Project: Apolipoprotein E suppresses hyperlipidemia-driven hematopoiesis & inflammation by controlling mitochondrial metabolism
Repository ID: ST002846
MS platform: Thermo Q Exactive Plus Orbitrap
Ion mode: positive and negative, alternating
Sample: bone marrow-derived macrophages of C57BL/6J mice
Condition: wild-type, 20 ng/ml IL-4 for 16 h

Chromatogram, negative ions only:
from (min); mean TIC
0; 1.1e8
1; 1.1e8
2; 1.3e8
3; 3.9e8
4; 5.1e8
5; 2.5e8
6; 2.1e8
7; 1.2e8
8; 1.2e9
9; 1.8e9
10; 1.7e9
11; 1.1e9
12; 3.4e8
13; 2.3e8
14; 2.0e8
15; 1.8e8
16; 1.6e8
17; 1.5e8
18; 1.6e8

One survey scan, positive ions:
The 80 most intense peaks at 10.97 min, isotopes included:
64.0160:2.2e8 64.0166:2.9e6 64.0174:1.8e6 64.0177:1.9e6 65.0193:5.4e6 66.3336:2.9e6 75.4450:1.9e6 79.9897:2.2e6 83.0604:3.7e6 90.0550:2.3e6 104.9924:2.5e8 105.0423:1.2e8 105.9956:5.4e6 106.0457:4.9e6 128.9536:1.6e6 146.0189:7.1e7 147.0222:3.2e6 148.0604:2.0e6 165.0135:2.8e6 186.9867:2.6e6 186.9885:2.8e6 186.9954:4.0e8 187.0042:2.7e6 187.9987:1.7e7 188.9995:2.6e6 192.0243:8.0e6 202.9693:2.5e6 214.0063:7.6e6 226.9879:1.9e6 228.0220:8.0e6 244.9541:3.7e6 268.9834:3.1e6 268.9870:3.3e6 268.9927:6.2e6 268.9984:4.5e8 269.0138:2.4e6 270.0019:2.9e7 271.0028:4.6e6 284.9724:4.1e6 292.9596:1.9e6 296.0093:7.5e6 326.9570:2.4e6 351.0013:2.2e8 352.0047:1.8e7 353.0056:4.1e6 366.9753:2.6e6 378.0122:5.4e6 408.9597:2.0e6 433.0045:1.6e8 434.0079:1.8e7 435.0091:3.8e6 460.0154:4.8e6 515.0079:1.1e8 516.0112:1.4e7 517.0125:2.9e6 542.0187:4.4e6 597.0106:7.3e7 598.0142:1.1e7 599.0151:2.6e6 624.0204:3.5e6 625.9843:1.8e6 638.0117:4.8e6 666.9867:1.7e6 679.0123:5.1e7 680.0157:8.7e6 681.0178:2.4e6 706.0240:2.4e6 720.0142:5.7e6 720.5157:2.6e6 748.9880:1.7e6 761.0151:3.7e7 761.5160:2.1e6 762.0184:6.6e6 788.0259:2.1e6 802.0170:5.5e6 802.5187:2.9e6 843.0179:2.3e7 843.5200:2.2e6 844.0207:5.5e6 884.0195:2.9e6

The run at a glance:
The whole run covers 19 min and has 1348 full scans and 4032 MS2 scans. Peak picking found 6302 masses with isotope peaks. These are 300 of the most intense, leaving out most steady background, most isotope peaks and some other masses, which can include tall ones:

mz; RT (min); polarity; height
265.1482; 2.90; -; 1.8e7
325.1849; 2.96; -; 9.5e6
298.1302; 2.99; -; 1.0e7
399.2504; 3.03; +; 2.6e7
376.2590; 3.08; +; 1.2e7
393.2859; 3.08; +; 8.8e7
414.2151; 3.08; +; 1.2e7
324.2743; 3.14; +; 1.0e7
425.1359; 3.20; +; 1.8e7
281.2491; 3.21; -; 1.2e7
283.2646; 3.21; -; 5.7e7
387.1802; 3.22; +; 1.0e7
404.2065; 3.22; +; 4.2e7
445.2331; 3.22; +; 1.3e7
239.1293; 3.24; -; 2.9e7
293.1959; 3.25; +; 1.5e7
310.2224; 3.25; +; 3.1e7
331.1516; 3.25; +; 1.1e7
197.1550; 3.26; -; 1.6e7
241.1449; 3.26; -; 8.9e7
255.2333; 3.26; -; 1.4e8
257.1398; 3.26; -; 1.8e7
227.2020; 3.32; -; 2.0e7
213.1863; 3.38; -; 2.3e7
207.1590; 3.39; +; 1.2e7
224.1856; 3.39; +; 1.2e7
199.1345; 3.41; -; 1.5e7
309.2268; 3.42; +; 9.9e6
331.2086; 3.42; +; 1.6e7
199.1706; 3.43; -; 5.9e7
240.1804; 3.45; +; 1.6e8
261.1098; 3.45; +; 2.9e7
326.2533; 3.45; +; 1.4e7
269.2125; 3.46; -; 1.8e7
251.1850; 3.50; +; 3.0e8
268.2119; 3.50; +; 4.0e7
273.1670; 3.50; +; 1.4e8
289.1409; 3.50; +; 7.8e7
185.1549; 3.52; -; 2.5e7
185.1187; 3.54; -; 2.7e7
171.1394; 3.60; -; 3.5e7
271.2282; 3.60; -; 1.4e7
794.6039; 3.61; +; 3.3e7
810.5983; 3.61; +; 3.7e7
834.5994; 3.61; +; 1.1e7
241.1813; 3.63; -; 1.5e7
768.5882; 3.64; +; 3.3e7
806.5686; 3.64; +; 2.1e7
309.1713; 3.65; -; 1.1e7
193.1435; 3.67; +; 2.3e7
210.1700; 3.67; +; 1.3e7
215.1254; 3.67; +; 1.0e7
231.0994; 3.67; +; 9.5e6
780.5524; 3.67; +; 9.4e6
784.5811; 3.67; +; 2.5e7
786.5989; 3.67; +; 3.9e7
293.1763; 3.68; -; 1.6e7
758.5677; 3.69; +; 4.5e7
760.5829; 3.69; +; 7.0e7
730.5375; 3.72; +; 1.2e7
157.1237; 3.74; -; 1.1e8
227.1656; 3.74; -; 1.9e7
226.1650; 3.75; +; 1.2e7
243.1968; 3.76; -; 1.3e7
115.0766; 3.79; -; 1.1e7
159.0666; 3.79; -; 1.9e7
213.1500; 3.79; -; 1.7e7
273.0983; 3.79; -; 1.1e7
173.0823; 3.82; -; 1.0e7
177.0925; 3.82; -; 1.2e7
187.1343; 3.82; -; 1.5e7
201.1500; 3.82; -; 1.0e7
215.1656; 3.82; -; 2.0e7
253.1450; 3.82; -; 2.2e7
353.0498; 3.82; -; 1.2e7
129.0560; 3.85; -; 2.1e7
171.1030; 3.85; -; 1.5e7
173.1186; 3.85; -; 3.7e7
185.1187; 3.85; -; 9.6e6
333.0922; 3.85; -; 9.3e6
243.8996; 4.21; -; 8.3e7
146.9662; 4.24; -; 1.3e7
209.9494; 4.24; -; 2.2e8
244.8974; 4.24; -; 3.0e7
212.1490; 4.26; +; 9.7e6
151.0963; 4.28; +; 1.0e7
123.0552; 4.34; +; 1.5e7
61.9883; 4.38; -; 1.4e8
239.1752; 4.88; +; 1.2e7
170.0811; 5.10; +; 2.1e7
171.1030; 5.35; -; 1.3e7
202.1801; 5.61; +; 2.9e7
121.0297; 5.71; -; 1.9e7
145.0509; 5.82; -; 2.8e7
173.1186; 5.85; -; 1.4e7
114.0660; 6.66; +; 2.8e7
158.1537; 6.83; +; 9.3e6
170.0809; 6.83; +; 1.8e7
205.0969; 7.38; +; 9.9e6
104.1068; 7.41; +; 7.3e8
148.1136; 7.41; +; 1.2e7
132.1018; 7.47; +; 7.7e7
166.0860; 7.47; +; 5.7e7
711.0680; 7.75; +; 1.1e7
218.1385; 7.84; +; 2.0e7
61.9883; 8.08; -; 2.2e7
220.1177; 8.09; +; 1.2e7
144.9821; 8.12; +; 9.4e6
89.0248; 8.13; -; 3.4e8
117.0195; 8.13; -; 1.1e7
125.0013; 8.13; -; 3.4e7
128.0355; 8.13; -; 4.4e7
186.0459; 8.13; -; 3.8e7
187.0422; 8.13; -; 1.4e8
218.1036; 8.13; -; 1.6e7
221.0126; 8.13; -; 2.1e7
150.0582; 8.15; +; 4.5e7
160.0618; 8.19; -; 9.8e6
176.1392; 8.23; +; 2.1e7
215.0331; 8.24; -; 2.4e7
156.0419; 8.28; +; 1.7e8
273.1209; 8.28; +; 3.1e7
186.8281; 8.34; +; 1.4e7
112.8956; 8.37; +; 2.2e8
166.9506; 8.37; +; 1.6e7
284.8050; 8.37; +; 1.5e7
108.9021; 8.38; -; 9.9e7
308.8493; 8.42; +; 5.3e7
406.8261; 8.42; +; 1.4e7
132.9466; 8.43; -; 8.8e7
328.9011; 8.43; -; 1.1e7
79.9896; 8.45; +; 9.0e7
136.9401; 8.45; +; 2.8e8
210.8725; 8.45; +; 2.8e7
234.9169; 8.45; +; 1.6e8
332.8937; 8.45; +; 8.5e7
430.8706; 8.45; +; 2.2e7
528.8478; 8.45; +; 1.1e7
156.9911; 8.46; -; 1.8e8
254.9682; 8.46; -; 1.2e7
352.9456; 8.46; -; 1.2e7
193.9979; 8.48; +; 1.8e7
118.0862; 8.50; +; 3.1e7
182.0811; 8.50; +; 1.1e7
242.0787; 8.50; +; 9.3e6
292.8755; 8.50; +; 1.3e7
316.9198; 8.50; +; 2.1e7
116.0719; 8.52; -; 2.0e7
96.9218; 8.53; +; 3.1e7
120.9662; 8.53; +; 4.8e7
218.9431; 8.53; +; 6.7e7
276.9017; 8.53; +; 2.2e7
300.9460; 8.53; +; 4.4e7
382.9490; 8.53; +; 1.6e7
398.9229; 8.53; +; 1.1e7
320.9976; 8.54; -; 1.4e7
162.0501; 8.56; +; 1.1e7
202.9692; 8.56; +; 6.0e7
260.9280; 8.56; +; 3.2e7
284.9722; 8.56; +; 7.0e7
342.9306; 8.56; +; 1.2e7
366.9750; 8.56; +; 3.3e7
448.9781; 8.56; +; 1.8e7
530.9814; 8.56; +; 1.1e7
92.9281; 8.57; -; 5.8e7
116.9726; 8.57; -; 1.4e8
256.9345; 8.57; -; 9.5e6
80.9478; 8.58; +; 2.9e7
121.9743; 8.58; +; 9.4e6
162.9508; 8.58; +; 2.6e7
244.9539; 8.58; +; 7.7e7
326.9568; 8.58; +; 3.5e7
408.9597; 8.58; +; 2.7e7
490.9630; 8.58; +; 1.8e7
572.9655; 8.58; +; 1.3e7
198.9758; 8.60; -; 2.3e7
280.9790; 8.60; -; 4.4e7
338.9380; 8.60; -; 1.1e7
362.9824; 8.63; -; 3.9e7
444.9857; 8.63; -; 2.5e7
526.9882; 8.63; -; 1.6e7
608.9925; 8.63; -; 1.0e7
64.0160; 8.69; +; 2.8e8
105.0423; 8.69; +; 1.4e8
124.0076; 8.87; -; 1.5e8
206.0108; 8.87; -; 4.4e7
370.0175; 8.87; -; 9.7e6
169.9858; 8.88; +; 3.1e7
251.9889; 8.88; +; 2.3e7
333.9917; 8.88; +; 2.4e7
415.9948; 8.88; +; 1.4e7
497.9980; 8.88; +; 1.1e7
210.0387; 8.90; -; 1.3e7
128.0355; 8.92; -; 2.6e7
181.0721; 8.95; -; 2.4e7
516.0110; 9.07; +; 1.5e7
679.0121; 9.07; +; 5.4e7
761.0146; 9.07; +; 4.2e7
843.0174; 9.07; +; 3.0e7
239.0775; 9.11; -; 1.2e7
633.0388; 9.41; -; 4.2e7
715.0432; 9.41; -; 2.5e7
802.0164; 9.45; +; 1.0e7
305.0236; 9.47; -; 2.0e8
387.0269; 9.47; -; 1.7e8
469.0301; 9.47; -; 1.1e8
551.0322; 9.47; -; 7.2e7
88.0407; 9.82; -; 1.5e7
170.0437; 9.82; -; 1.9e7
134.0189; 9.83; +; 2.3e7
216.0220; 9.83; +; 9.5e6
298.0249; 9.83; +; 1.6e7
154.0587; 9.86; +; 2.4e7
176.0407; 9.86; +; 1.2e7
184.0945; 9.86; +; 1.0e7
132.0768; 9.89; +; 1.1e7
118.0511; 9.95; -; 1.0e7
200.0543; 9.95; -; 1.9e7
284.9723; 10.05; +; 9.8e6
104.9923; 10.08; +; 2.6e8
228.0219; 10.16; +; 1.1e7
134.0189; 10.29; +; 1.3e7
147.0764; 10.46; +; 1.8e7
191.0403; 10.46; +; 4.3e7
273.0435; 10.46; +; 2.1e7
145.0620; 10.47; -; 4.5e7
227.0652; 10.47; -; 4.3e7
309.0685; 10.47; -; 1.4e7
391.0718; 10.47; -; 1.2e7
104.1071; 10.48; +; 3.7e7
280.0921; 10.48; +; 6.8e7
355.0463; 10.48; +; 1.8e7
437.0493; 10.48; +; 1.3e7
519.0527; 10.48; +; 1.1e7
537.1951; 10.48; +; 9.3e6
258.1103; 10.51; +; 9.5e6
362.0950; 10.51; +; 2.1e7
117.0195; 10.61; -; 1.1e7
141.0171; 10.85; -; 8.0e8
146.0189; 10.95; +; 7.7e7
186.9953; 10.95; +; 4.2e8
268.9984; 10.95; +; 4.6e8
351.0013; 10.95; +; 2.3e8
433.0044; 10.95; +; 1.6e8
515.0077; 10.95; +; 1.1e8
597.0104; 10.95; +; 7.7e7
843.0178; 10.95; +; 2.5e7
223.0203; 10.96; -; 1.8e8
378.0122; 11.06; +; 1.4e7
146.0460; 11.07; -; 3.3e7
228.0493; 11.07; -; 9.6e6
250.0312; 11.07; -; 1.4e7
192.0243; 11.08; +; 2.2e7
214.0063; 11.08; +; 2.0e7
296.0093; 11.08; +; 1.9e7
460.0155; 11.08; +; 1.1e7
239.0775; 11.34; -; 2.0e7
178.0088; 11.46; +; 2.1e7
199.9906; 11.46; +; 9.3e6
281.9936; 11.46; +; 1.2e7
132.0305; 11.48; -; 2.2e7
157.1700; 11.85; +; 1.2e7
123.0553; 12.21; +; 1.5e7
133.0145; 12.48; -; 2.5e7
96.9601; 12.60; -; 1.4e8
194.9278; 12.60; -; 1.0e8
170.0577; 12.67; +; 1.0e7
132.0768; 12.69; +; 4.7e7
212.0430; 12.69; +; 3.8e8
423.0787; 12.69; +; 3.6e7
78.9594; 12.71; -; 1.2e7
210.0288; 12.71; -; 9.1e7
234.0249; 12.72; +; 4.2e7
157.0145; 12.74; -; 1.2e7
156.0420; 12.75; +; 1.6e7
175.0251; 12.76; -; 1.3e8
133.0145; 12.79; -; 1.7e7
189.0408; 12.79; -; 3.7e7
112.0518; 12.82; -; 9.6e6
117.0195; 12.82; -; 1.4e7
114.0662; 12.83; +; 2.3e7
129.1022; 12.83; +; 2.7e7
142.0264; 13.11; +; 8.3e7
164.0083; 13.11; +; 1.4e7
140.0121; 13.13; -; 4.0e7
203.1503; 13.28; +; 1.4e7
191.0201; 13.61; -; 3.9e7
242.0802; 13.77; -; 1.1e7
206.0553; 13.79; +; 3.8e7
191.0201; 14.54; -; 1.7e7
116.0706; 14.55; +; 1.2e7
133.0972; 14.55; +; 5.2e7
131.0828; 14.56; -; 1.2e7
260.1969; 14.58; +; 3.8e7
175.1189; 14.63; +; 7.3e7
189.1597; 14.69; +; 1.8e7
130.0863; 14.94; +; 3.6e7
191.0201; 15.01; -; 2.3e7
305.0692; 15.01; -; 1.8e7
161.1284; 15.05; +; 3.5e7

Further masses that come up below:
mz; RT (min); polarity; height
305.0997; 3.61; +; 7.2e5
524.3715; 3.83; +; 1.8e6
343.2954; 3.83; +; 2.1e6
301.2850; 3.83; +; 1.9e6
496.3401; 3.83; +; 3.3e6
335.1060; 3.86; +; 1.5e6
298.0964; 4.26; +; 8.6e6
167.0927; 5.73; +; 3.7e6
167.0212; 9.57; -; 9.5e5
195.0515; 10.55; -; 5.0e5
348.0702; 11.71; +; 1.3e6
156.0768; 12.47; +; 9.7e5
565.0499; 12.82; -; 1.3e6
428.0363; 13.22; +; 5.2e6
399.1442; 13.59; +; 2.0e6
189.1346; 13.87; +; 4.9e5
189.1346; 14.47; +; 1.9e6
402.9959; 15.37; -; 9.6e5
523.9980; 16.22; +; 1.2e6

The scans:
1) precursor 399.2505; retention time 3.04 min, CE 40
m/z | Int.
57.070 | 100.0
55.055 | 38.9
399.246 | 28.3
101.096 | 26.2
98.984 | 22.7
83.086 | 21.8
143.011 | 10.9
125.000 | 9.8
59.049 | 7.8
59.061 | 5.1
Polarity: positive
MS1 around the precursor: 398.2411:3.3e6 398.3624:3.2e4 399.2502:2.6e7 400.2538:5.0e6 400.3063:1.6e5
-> Neutral formula C18H39O7P ([M+H]+); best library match Tri(butoxyethyl)phosphate, SMILES CCCCOCCOP(=O)(OCCOCCCC)OCCOCCCC. Class: Organic acids and derivatives > Organic phosphoric acids and derivatives.
Fragment ions:
55.055: C4H7+
57.070: C4H9+ from *CCCC
59.049: C3H7O+
83.086: C6H11+
98.984: H4O4P+
101.096: C6H13O+ from *CCOCCCC
125.000: C2H6O4P+
143.011: C2H8O5P+

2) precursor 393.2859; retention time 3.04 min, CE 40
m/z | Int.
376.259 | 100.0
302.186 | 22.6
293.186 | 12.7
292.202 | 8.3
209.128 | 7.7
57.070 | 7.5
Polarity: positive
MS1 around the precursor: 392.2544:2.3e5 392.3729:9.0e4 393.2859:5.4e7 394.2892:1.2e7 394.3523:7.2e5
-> [M+NH4]+ of C21H33N3O3; best candidate, uncertain: CC(C)(C)C(=O)Nc1cc(NC(=O)C(C)(C)C)cc(NC(=O)C(C)(C)C)c1. Class: Benzene and substituted derivatives.
Fragment ions:
57.070: C4H9+
209.128: C11H17N2O2+
292.202: C16H26N3O2+
293.186: C16H25N2O3+
302.186: C19H26O3+•
376.259: C21H34N3O3+
Candidates for C21H33N3O3 [M+NH4]+, with the chance of each:
0.65 CC(C)(C)C(=O)Nc1cc(NC(=O)C(C)(C)C)cc(NC(=O)C(C)(C)C)c1
0.05 N-[3,5-bis(2-methylbutanoylamino)phenyl]-2-methylbutanamide, CCC(C)C(=O)Nc1cc(NC(=O)C(C)CC)cc(NC(=O)C(C)CC)c1
0.30 something else

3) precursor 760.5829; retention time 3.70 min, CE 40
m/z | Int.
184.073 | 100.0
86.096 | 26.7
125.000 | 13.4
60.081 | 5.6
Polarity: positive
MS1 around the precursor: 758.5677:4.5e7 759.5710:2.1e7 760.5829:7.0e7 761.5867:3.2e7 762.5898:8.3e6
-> Lipid: PC 34:1 (C42H82NO8P, [M+H]+). Only the total of carbons and double bonds is known.
Fragment ions:
60.081: C3H10N+
86.096: C5H12N+
125.000: C2H6O4P+
184.073: C5H15NO4P+

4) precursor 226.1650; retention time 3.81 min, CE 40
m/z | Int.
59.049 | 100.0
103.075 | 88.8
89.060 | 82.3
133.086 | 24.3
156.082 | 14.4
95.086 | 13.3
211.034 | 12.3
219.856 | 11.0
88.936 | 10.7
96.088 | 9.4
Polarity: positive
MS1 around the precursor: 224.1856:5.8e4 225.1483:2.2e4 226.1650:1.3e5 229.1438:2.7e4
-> [M+NH4]+ of C9H20O5, probably COCCOCCOCCOCCO. Class: Organooxygen compounds.
Fragment ions:
59.049: C3H7O+
89.060: C4H9O2+
95.086: C7H11+
103.075: C5H11O2+ from *CCOCCOC
133.086: C6H13O3+
Candidates for C9H20O5 [M+NH4]+, with the chance of each:
0.80 COCCOCCOCCOCCO
0.20 something else

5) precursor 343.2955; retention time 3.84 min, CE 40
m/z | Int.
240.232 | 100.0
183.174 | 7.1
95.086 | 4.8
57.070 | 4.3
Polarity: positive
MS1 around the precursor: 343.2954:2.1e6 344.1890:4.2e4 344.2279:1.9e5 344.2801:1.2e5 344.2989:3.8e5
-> C19H38N2O3, seen as [M+H]+. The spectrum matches Lauramidopropyl betaine, CCCCCCCCCCCC(=O)NCCC[N+](C)(C)CC(=O)[O-] (MSI level 2). Branching and double-bond position are not determined by this spectrum. Class: Organic acids and derivatives > Carboxylic acids and derivatives.
Fragment ions:
57.070: C4H9+
95.086: C7H11+
183.174: C12H23O+
240.232: C15H30NO+

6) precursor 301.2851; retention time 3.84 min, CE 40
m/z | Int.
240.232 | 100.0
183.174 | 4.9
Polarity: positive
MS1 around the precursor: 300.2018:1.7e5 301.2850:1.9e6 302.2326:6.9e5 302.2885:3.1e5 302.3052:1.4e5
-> Likely lauramidopropyl dimethylamine oxide, CCCCCCCCCCCC(=O)NCCC[N+](C)(C)[O-] or a close isomer (C17H36N2O2, [M+H]+). Class: Fatty Acyls.
Fragment ions:
183.174: C12H23O+
240.232: C15H30NO+

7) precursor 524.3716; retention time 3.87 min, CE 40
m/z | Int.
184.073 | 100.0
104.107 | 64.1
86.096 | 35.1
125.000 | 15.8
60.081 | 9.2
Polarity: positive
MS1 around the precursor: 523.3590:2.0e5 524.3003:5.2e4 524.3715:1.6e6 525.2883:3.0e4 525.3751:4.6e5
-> [M+H]+ of LPC 18:0, C26H54NO7P (rule-based lipid annotation).
Fragment ions:
60.081: C3H10N+
86.096: C5H12N+
104.107: C5H14NO+
125.000: C2H6O4P+
184.073: C5H15NO4P+

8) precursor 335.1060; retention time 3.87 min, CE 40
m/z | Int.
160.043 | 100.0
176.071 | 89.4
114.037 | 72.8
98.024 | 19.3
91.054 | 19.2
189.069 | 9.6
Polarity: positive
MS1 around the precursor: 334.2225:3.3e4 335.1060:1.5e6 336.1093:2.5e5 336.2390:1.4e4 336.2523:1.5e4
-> C16H18N2O4S, seen as [M+H]+. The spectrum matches Penicillin G, CC1(C)SC2C(NC(=O)Cc3ccccc3)C(=O)N2C1C(=O)O (MSI level 2). (Organic acids and derivatives / Carboxylic acids and derivatives).
Fragment ions:
91.054: C7H7+ benzyl/tropylium
98.024: C4H4NO2+
114.037: C5H8NS+
160.043: C6H10NO2S+
176.071: C10H10NO2+

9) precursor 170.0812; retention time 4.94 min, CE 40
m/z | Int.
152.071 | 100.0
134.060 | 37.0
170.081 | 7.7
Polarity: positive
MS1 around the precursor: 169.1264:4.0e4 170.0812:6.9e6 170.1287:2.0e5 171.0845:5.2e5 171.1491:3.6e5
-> Likely pyridoxine, Cc1ncc(CO)c(CO)c1O or a close isomer (C8H11NO3, [M+H]+). Class: Pyridines and derivatives.
Fragment ions:
134.060: C8H8NO+
152.071: C8H10NO2+
170.081: precursor
Candidates for C8H11NO3 [M+H]+, with the chance of each:
0.46 pyridoxine, Cc1ncc(CO)c(CO)c1O
0.54 something else

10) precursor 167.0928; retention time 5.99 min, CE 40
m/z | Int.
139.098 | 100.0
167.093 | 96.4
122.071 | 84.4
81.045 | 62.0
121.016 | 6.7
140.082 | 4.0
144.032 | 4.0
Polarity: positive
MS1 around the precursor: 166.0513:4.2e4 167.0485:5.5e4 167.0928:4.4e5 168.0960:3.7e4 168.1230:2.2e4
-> [M+H]+ of C7H10N4O; best candidate, uncertain: 4-amino-5-formamidomethyl-2-methylpyrimidine, Cc1ncc(CNC=O)c(N)n1.
Fragment ions:
81.045: C4H5N2+
122.071: C6H8N3+
139.098: C6H11N4+
140.082: C6H10N3O+
167.093: precursor
Candidates for C7H10N4O [M+H]+, with the chance of each:
0.65 4-amino-5-formamidomethyl-2-methylpyrimidine, Cc1ncc(CNC=O)c(N)n1
0.35 something else

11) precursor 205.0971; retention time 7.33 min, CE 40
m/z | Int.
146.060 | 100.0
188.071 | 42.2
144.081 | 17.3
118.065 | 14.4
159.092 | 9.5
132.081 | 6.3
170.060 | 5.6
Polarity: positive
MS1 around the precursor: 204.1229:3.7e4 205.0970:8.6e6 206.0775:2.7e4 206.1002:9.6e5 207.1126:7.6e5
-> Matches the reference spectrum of Tryptophan. Formula C11H12N2O2, ion [M+H]+, structure NC(Cc1c[nH]c2ccccc12)C(=O)O. Belongs to Organoheterocyclic compounds > Indoles and derivatives.
Fragment ions:
118.065: C8H8N+ from *c1c[nH]c2ccccc12
132.081: C9H10N+ from *Cc1c[nH]c2ccccc12
144.081: C10H10N+
146.060: C9H8NO+
159.092: C10H11N2+ tryptophan immonium
170.060: C11H8NO+
188.071: C11H10NO2+

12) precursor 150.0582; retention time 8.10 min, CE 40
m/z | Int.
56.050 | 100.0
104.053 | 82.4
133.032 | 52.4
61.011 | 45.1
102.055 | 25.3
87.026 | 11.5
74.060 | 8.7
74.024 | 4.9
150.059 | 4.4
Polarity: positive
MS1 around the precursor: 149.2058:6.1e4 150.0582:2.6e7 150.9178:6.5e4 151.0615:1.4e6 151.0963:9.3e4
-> [M+H]+, C5H11NO2S, C(CSC)C(N)C(=O)O, Methionine [level 2]. Belongs to Carboxylic acids and derivatives.
Fragment ions:
56.050: C3H6N+
61.011: C2H5S+
74.024: C2H4NO2+
74.060: C3H8NO+
87.026: C4H7S+
102.055: C4H8NO2+
104.053: C4H10NS+
133.032: C5H9O2S+
150.059: precursor

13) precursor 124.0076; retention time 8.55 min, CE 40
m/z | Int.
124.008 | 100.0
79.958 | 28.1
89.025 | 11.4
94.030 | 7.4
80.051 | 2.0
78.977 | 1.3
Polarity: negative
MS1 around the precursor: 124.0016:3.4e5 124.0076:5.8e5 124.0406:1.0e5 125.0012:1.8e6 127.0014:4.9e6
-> [M-H]- of C2H7NO3S: Taurine, NCCS(=O)(=O)O. Class: Organic sulfonic acids and derivatives.
Candidates for C2H7NO3S [M-H]-, with the chance of each:
0.97 Taurine, NCCS(=O)(=O)O
0.03 something else

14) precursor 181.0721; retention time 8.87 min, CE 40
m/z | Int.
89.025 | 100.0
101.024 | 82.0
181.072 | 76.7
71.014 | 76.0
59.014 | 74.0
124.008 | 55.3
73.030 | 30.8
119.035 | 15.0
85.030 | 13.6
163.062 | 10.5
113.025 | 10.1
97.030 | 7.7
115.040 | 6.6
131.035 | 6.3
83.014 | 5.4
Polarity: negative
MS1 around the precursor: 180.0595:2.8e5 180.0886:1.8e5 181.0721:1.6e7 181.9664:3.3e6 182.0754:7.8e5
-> Tentative: Mannitol (C6H14O6, [M-H]-), OCC(O)C(O)C(O)C(O)CO, or a close isomer. Compound class: Organic oxygen compounds / Organooxygen compounds.
Fragment ions:
59.014: C2H3O2-
71.014: C3H3O2-
73.030: C3H5O2-
83.014: C4H3O2-
85.030: C4H5O2-
89.025: C3H5O3-
97.030: C5H5O2-
101.024: C4H5O3-
113.025: C5H5O3-
115.040: C5H7O3-
119.035: C4H7O4-
131.035: C5H7O4-
163.062: C6H11O5-
181.072: precursor

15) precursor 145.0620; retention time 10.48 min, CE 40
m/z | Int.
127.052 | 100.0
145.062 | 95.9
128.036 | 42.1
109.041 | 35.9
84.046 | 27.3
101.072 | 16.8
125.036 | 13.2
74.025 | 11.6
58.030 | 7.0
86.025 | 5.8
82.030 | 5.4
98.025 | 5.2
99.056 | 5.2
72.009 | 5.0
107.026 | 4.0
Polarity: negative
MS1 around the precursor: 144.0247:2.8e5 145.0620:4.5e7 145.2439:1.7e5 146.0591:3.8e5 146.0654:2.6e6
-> Level 2: Glutamine | C5H10N2O3 | [M-H]- | N=C(O)CCC(N)C(=O)O Could also be Ala-gly (CC(N)C(=O)NCC(=O)O). Class: Organic acids and derivatives > Carboxylic acids and derivatives.
Fragment ions:
58.030: C2H4NO-
72.009: C2H2NO2-
74.025: C2H4NO2-
84.046: C4H6NO-
98.025: C4H4NO2-
101.072: C4H9N2O-
109.041: C5H5N2O-
127.052: C5H7N2O2-
128.036: C5H6NO3-
145.062: precursor

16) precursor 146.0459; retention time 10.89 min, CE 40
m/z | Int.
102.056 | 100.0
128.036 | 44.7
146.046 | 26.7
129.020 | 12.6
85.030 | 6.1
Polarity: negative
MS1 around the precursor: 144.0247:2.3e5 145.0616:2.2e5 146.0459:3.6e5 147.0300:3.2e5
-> [M-H]- of C5H9NO4: glutamic acid, NC(CCC(=O)O)C(=O)O. Class: Carboxylic acids and derivatives.
Fragment ions:
85.030: C4H5O2-
102.056: C4H8NO2-
128.036: C5H6NO3-
129.020: C5H5O4-
146.046: precursor
Candidates for C5H9NO4 [M-H]-, with the chance of each:
0.94 glutamic acid, NC(CCC(=O)O)C(=O)O
0.06 something else

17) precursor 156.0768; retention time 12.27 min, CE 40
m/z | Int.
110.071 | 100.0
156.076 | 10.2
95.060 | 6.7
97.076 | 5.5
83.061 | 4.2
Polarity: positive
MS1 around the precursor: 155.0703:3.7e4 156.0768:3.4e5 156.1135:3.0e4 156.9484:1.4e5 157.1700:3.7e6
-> [M+H]+ of C6H9N3O2, probably histidine, NC(Cc1c[nH]cn1)C(=O)O. Class: Carboxylic acids and derivatives.
Fragment ions:
83.061: C4H7N2+ from *Cc1c[nH]cn1
95.060: C5H7N2+
97.076: C5H9N2+
110.071: C5H8N3+ histidine immonium
156.076: precursor
Candidates for C6H9N3O2 [M+H]+, with the chance of each:
0.75 histidine, NC(Cc1c[nH]cn1)C(=O)O
0.25 something else

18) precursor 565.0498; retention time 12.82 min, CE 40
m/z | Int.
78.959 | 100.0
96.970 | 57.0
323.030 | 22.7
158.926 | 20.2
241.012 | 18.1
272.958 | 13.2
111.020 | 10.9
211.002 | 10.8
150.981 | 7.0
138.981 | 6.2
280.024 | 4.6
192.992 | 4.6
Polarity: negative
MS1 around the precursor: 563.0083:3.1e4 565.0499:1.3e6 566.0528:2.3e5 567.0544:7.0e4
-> C15H24N2O17P2, seen as [M-H]-. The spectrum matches Uridine diphosphate glucose, O=c1nc(O)ccn1C1OC(COP(=O)(O)OP(=O)(O)OC2OC(CO)C(O)C(O)C2O)C(O)C1O (MSI level 2). A positional isomer or stereoisomer could give the same spectrum. Compound class: Nucleosides, nucleotides, and analogues / Pyrimidine nucleotides.
Fragment ions:
78.959: O3P-
96.970: H2O4P-
111.020: C4H3N2O2-
138.981: C2H4O5P-
150.981: C3H4O5P-
192.992: C5H6O6P-
211.002: C5H8O7P-
241.012: C6H10O8P-

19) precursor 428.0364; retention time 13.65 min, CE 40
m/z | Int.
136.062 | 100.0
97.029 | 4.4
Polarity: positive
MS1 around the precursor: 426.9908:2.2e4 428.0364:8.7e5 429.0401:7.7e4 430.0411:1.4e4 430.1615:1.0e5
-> Likely Adenosine 5'-diphosphate, Nc1ncnc2c1ncn2C1OC(COP(=O)(O)OP(=O)(O)O)C(O)C1O or a close isomer (C10H15N5O10P2, [M+H]+). Class: Purine nucleotides.
Fragment ions:
97.029: C5H5O2+
136.062: C5H6N5+
Candidates for C10H15N5O10P2 [M+H]+, with the chance of each:
0.46 Adenosine 5'-diphosphate, Nc1ncnc2c1ncn2C1OC(COP(=O)(O)OP(=O)(O)O)C(O)C1O
0.06 Adenosine 3',5'-diphosphate, Nc1ncnc2c1ncn2C1OC(COP(=O)(O)O)C(OP(=O)(O)O)C1O
0.48 something else

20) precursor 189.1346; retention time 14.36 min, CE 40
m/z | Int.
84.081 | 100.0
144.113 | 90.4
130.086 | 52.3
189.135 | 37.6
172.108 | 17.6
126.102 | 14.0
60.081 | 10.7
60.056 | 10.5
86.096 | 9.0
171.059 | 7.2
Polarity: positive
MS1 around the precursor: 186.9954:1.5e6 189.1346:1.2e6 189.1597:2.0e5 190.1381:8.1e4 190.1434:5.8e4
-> [M+H]+ of Homoarginine (C7H16N4O2); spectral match. NC(N)=NCCCCC(N)C(=O)O. Class: Organic acids and derivatives > Carboxylic acids and derivatives.
Fragment ions:
84.081: C5H10N+
86.096: C5H12N+
126.102: C6H12N3+
130.086: C6H12NO2+ from *CCCCC(N)C(=O)O
144.113: C6H14N3O+
172.108: C7H14N3O2+
189.135: precursor

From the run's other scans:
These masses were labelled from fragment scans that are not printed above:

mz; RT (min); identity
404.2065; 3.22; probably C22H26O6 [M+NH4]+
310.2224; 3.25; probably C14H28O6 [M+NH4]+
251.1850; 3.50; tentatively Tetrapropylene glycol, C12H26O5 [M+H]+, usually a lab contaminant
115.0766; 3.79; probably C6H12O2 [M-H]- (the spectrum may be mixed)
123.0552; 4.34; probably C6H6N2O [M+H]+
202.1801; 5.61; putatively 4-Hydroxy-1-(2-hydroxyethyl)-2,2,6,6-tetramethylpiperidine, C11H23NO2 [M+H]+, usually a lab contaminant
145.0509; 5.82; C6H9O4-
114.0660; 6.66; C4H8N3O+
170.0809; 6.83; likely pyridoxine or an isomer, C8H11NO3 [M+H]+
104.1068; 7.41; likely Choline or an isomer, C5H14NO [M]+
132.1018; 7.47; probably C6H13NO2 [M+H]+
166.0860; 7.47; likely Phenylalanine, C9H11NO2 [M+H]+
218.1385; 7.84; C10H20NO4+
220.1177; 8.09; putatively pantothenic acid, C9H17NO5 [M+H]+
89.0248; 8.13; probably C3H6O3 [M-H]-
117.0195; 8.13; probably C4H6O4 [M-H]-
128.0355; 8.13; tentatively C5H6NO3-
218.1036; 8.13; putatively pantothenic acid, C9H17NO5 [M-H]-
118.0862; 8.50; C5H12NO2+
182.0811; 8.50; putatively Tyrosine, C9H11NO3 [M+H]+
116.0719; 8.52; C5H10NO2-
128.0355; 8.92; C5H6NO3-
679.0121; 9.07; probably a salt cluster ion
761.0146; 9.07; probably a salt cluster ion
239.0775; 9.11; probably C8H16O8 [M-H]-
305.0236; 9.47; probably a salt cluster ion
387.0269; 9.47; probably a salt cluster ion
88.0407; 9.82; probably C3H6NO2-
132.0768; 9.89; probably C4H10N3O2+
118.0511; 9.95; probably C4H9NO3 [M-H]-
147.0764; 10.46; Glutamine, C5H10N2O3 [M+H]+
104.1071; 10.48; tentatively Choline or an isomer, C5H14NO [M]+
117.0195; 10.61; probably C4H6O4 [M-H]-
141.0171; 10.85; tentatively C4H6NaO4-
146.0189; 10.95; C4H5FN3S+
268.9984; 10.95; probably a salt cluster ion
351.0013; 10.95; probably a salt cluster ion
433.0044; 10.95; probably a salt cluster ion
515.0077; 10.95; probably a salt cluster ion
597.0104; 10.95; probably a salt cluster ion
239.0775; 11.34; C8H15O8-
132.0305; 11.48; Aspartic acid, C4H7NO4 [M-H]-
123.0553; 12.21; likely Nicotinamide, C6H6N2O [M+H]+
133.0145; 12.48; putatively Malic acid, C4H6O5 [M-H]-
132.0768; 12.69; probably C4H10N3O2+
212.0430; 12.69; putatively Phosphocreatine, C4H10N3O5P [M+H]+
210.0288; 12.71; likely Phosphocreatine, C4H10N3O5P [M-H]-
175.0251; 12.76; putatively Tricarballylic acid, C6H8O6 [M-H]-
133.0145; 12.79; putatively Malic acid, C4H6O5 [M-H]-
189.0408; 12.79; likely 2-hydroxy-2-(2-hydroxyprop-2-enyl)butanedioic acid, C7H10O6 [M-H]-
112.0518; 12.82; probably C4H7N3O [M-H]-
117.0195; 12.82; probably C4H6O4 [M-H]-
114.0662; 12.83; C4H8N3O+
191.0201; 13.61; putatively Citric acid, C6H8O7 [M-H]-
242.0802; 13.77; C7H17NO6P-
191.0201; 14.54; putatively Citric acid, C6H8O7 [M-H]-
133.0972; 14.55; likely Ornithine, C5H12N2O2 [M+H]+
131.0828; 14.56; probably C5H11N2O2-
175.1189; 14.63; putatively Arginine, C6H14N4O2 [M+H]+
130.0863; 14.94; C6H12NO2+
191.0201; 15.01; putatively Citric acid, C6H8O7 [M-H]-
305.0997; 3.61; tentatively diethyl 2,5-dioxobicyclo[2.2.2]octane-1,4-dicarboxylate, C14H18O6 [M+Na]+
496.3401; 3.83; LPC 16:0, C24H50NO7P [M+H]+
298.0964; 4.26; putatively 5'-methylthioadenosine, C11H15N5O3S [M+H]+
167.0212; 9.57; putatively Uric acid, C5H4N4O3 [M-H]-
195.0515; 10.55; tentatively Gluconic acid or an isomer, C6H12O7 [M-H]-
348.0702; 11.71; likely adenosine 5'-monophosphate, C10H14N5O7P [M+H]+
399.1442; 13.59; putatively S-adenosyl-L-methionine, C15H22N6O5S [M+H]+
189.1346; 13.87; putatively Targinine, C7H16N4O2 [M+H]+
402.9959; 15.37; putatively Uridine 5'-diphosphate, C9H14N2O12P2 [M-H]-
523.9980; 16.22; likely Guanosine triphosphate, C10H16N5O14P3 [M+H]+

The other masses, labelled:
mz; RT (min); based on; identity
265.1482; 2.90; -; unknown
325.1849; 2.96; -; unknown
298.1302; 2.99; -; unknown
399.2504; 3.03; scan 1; putatively Tri(butoxyethyl)phosphate, C18H39O7P [M+H]+, usually a lab contaminant
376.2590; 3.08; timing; probably [M+H]+ of the molecule that gives 393.2859 (C21H33N3O3), usually a lab contaminant
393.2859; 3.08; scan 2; tentatively CC(C)(C)C(=O)Nc1cc(NC(=O)C(C)(C)C)cc(NC(=O)C(C)(C)C)c1, C21H33N3O3 [M+NH4]+, usually a lab contaminant
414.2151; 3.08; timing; probably [M+K]+ of the molecule that gives 393.2859 (C21H33N3O3), usually a lab contaminant
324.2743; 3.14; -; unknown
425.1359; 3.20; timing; probably [M+K]+ of the molecule that gives 404.2065 (C22H26O6)
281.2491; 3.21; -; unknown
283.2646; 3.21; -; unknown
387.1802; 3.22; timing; probably [M+H]+ of the molecule that gives 404.2065 (C22H26O6)
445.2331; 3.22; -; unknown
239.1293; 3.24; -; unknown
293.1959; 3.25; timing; probably [M+H]+ of the molecule that gives 310.2224 (C14H28O6)
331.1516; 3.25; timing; probably [M+K]+ of the molecule that gives 310.2224 (C14H28O6)
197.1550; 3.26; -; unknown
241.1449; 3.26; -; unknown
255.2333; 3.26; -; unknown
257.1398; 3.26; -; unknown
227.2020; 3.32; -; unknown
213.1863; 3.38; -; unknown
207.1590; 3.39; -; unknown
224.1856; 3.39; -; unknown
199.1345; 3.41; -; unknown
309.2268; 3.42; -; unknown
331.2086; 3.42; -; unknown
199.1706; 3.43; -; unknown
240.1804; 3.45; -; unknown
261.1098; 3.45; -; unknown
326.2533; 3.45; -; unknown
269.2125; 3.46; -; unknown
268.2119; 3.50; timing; probably [M+NH4]+ of the molecule that gives 251.1850 (tentatively Tetrapropylene glycol), usually a lab contaminant
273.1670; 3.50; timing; probably [M+Na]+ of the molecule that gives 251.1850 (tentatively Tetrapropylene glycol), usually a lab contaminant
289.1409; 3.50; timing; probably [M+K]+ of the molecule that gives 251.1850 (tentatively Tetrapropylene glycol), usually a lab contaminant
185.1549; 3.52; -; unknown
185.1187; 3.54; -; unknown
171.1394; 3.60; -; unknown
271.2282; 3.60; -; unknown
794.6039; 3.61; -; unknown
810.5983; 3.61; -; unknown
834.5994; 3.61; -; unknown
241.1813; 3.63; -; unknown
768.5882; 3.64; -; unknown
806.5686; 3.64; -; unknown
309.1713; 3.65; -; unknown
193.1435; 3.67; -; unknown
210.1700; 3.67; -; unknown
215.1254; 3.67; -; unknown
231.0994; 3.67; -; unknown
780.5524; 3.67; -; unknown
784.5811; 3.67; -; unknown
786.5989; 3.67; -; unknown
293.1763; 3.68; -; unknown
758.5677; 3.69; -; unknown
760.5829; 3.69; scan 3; PC 34:1, C42H82NO8P [M+H]+
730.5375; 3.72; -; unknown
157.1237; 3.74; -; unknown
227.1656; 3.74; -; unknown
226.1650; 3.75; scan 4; likely COCCOCCOCCOCCO, C9H20O5 [M+NH4]+, usually a lab contaminant
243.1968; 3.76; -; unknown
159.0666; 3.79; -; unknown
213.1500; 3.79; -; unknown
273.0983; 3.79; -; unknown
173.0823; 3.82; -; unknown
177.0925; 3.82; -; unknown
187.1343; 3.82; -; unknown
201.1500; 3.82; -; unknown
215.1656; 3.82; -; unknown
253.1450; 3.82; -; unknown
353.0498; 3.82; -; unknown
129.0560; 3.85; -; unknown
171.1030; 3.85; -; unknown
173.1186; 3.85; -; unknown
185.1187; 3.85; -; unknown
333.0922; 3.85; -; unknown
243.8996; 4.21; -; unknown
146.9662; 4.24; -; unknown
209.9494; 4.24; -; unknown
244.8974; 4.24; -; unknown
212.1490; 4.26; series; likely an ethoxylated polymer, one of a series with steps of C2H4O
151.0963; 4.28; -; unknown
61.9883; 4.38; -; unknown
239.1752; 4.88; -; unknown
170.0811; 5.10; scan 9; likely pyridoxine or an isomer, C8H11NO3 [M+H]+
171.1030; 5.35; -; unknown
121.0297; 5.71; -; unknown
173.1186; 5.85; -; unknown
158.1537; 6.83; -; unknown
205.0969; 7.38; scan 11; putatively Tryptophan, C11H12N2O2 [M+H]+
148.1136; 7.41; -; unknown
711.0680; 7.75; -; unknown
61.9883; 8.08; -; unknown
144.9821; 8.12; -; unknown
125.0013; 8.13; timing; probably [M+Cl]- of the molecule that gives 89.0248 (C3H6O3)
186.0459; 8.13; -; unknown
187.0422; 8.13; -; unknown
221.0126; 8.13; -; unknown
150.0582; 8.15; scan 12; putatively Methionine, C5H11NO2S [M+H]+
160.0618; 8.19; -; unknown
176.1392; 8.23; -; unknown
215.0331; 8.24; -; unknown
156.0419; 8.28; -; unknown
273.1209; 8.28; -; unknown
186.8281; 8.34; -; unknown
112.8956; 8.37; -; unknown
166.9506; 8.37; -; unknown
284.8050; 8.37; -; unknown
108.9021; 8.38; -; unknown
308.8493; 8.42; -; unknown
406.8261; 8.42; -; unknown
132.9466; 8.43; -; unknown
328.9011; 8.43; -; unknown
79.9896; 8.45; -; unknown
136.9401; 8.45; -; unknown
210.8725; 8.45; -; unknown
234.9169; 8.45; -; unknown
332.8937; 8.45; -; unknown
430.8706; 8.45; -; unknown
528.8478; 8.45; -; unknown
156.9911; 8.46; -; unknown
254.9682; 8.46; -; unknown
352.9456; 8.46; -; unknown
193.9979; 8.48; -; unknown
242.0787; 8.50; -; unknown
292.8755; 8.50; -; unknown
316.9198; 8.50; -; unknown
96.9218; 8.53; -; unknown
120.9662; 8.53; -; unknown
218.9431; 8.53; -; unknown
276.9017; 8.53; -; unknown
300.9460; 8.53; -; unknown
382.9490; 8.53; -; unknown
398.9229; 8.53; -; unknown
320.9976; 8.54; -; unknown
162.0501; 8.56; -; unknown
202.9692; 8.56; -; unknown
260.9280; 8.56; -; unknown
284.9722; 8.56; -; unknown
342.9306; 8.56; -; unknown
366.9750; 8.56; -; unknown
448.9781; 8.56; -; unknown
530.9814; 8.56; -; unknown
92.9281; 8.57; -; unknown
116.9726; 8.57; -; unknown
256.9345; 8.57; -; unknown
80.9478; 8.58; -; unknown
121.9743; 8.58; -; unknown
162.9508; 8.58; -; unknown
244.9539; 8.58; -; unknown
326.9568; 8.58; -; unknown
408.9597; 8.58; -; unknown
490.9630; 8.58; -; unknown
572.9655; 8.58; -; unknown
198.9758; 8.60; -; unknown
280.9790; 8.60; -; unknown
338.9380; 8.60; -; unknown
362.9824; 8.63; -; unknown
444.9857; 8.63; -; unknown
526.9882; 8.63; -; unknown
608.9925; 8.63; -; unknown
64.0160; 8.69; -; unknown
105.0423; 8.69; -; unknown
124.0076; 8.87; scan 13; Taurine, C2H7NO3S [M-H]-
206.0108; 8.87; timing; probably [M-H+CH3COONa]- of the molecule that gives 124.0076 (Taurine)
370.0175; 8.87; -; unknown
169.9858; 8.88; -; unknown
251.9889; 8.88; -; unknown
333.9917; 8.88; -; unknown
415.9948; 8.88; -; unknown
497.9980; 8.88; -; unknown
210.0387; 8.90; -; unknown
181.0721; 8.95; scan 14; tentatively Mannitol or an isomer, C6H14O6 [M-H]-
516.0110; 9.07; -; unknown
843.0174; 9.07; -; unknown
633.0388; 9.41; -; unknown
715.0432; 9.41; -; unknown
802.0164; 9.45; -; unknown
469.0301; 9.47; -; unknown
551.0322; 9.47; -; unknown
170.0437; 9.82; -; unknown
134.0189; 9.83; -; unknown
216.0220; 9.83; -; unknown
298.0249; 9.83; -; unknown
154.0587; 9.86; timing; probably [M+Na]+ of the molecule that gives 132.0768 (C4H9N3O2)
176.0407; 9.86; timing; probably [M+2Na-H]+ of the molecule that gives 132.0768 (C4H9N3O2)
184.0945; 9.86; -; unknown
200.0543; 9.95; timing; probably [M-H+CH3COONa]- of the molecule that gives 118.0511 (C4H9NO3)
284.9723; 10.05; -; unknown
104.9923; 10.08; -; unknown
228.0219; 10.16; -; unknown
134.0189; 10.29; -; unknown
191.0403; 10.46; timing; probably [M+2Na-H]+ of the molecule that gives 147.0764 (Glutamine)
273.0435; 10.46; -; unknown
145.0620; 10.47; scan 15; putatively Glutamine or an isomer, C5H10N2O3 [M-H]-
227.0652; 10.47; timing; probably [M-H+CH3COONa]- of the molecule that gives 145.0620 (putatively Glutamine or an isomer)
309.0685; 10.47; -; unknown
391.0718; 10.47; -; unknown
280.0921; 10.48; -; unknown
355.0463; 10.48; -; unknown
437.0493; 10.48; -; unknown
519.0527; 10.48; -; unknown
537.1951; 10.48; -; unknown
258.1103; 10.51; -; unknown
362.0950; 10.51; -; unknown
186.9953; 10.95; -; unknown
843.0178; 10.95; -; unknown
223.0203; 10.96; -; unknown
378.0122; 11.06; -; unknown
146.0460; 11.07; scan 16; glutamic acid, C5H9NO4 [M-H]-
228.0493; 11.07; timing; probably [M-H+CH3COONa]- of the molecule that gives 146.0460 (glutamic acid)
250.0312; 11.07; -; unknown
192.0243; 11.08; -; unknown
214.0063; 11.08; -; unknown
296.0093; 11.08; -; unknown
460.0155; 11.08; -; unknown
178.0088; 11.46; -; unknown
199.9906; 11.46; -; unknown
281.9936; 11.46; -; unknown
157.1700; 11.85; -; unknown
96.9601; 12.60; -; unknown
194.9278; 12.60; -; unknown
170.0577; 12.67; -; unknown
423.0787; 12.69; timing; probably [2M+H]+ of the molecule that gives 212.0430 (putatively Phosphocreatine)
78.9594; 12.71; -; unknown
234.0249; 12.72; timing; probably [M+Na]+ of the molecule that gives 212.0430 (putatively Phosphocreatine)
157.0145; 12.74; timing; probably [M-H-H2O]- of the molecule that gives 175.0251 (putatively Tricarballylic acid)
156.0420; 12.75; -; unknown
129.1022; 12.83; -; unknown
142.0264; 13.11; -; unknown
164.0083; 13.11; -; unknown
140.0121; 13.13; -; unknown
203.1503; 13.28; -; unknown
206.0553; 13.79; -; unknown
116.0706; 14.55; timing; probably [M+H-NH3]+ of the molecule that gives 133.0972 (likely Ornithine)
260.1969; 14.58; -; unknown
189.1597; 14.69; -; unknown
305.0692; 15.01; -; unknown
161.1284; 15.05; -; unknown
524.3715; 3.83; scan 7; LPC 18:0, C26H54NO7P [M+H]+
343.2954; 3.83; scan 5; putatively Lauramidopropyl betaine or an isomer, C19H38N2O3 [M+H]+, usually a lab contaminant
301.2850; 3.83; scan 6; likely lauramidopropyl dimethylamine oxide or an isomer, C17H36N2O2 [M+H]+, usually a lab contaminant
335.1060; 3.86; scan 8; putatively Penicillin G, C16H18N2O4S [M+H]+
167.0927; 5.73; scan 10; tentatively 4-amino-5-formamidomethyl-2-methylpyrimidine, C7H10N4O [M+H]+
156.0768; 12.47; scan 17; likely histidine, C6H9N3O2 [M+H]+
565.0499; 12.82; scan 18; putatively Uridine diphosphate glucose or an isomer, C15H24N2O17P2 [M-H]-
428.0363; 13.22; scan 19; likely Adenosine 5'-diphosphate or an isomer, C10H15N5O10P2 [M+H]+
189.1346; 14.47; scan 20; putatively Homoarginine, C7H16N4O2 [M+H]+

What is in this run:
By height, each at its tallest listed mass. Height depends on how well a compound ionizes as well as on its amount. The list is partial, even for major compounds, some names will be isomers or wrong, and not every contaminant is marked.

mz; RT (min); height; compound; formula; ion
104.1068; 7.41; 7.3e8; likely Choline or an isomer; C5H14NO; [M]+
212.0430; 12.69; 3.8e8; putatively Phosphocreatine; C4H10N3O5P; [M+H]+
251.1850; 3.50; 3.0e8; tentatively Tetrapropylene glycol, usually a lab contaminant; C12H26O5; [M+H]+
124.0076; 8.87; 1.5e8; Taurine; C2H7NO3S; [M-H]-
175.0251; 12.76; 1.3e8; putatively Tricarballylic acid; C6H8O6; [M-H]-
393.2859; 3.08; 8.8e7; tentatively CC(C)(C)C(=O)Nc1cc(NC(=O)C(C)(C)C)cc(NC(=O)C(C)(C)C)c1, usually a lab contaminant; C21H33N3O3; [M+NH4]+
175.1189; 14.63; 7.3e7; putatively Arginine; C6H14N4O2; [M+H]+
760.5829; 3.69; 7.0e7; PC 34:1; C42H82NO8P; [M+H]+
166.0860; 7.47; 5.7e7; likely Phenylalanine; C9H11NO2; [M+H]+
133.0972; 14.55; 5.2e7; likely Ornithine; C5H12N2O2; [M+H]+
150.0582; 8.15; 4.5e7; putatively Methionine; C5H11NO2S; [M+H]+
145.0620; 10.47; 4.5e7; putatively Glutamine or an isomer; C5H10N2O3; [M-H]-
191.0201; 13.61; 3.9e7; putatively Citric acid; C6H8O7; [M-H]-
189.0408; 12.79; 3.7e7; likely 2-hydroxy-2-(2-hydroxyprop-2-enyl)butanedioic acid; C7H10O6; [M-H]-
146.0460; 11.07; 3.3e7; glutamic acid; C5H9NO4; [M-H]-
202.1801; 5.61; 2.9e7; putatively 4-Hydroxy-1-(2-hydroxyethyl)-2,2,6,6-tetramethylpiperidine, usually a lab contaminant; C11H23NO2; [M+H]+
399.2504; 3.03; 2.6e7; putatively Tri(butoxyethyl)phosphate, usually a lab contaminant; C18H39O7P; [M+H]+
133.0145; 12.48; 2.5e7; putatively Malic acid; C4H6O5; [M-H]-
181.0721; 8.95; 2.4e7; tentatively Mannitol or an isomer; C6H14O6; [M-H]-
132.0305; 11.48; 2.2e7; Aspartic acid; C4H7NO4; [M-H]-
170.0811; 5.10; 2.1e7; likely pyridoxine or an isomer; C8H11NO3; [M+H]+
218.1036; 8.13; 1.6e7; putatively pantothenic acid; C9H17NO5; [M-H]-
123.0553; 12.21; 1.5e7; likely Nicotinamide; C6H6N2O; [M+H]+
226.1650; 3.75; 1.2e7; likely COCCOCCOCCOCCO, usually a lab contaminant; C9H20O5; [M+NH4]+
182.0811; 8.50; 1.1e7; putatively Tyrosine; C9H11NO3; [M+H]+
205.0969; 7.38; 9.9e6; putatively Tryptophan; C11H12N2O2; [M+H]+
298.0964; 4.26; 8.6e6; putatively 5'-methylthioadenosine; C11H15N5O3S; [M+H]+
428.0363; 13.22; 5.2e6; likely Adenosine 5'-diphosphate or an isomer; C10H15N5O10P2; [M+H]+
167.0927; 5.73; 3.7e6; tentatively 4-amino-5-formamidomethyl-2-methylpyrimidine; C7H10N4O; [M+H]+
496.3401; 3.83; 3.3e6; LPC 16:0; C24H50NO7P; [M+H]+
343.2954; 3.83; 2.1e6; putatively Lauramidopropyl betaine or an isomer, usually a lab contaminant; C19H38N2O3; [M+H]+
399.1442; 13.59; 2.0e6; putatively S-adenosyl-L-methionine; C15H22N6O5S; [M+H]+
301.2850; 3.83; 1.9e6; likely lauramidopropyl dimethylamine oxide or an isomer, usually a lab contaminant; C17H36N2O2; [M+H]+
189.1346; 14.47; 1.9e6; putatively Homoarginine; C7H16N4O2; [M+H]+
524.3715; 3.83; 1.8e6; LPC 18:0; C26H54NO7P; [M+H]+
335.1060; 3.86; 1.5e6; putatively Penicillin G; C16H18N2O4S; [M+H]+
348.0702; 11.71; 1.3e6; likely adenosine 5'-monophosphate; C10H14N5O7P; [M+H]+
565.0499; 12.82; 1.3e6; putatively Uridine diphosphate glucose or an isomer; C15H24N2O17P2; [M-H]-
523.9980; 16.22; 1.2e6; likely Guanosine triphosphate; C10H16N5O14P3; [M+H]+
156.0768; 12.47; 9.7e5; likely histidine; C6H9N3O2; [M+H]+
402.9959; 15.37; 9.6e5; putatively Uridine 5'-diphosphate; C9H14N2O12P2; [M-H]-
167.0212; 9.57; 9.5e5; putatively Uric acid; C5H4N4O3; [M-H]-
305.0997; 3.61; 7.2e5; tentatively diethyl 2,5-dioxobicyclo[2.2.2]octane-1,4-dicarboxylate; C14H18O6; [M+Na]+
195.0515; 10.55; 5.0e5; tentatively Gluconic acid or an isomer; C6H12O7; [M-H]-
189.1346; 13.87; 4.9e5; putatively Targinine; C7H16N4O2; [M+H]+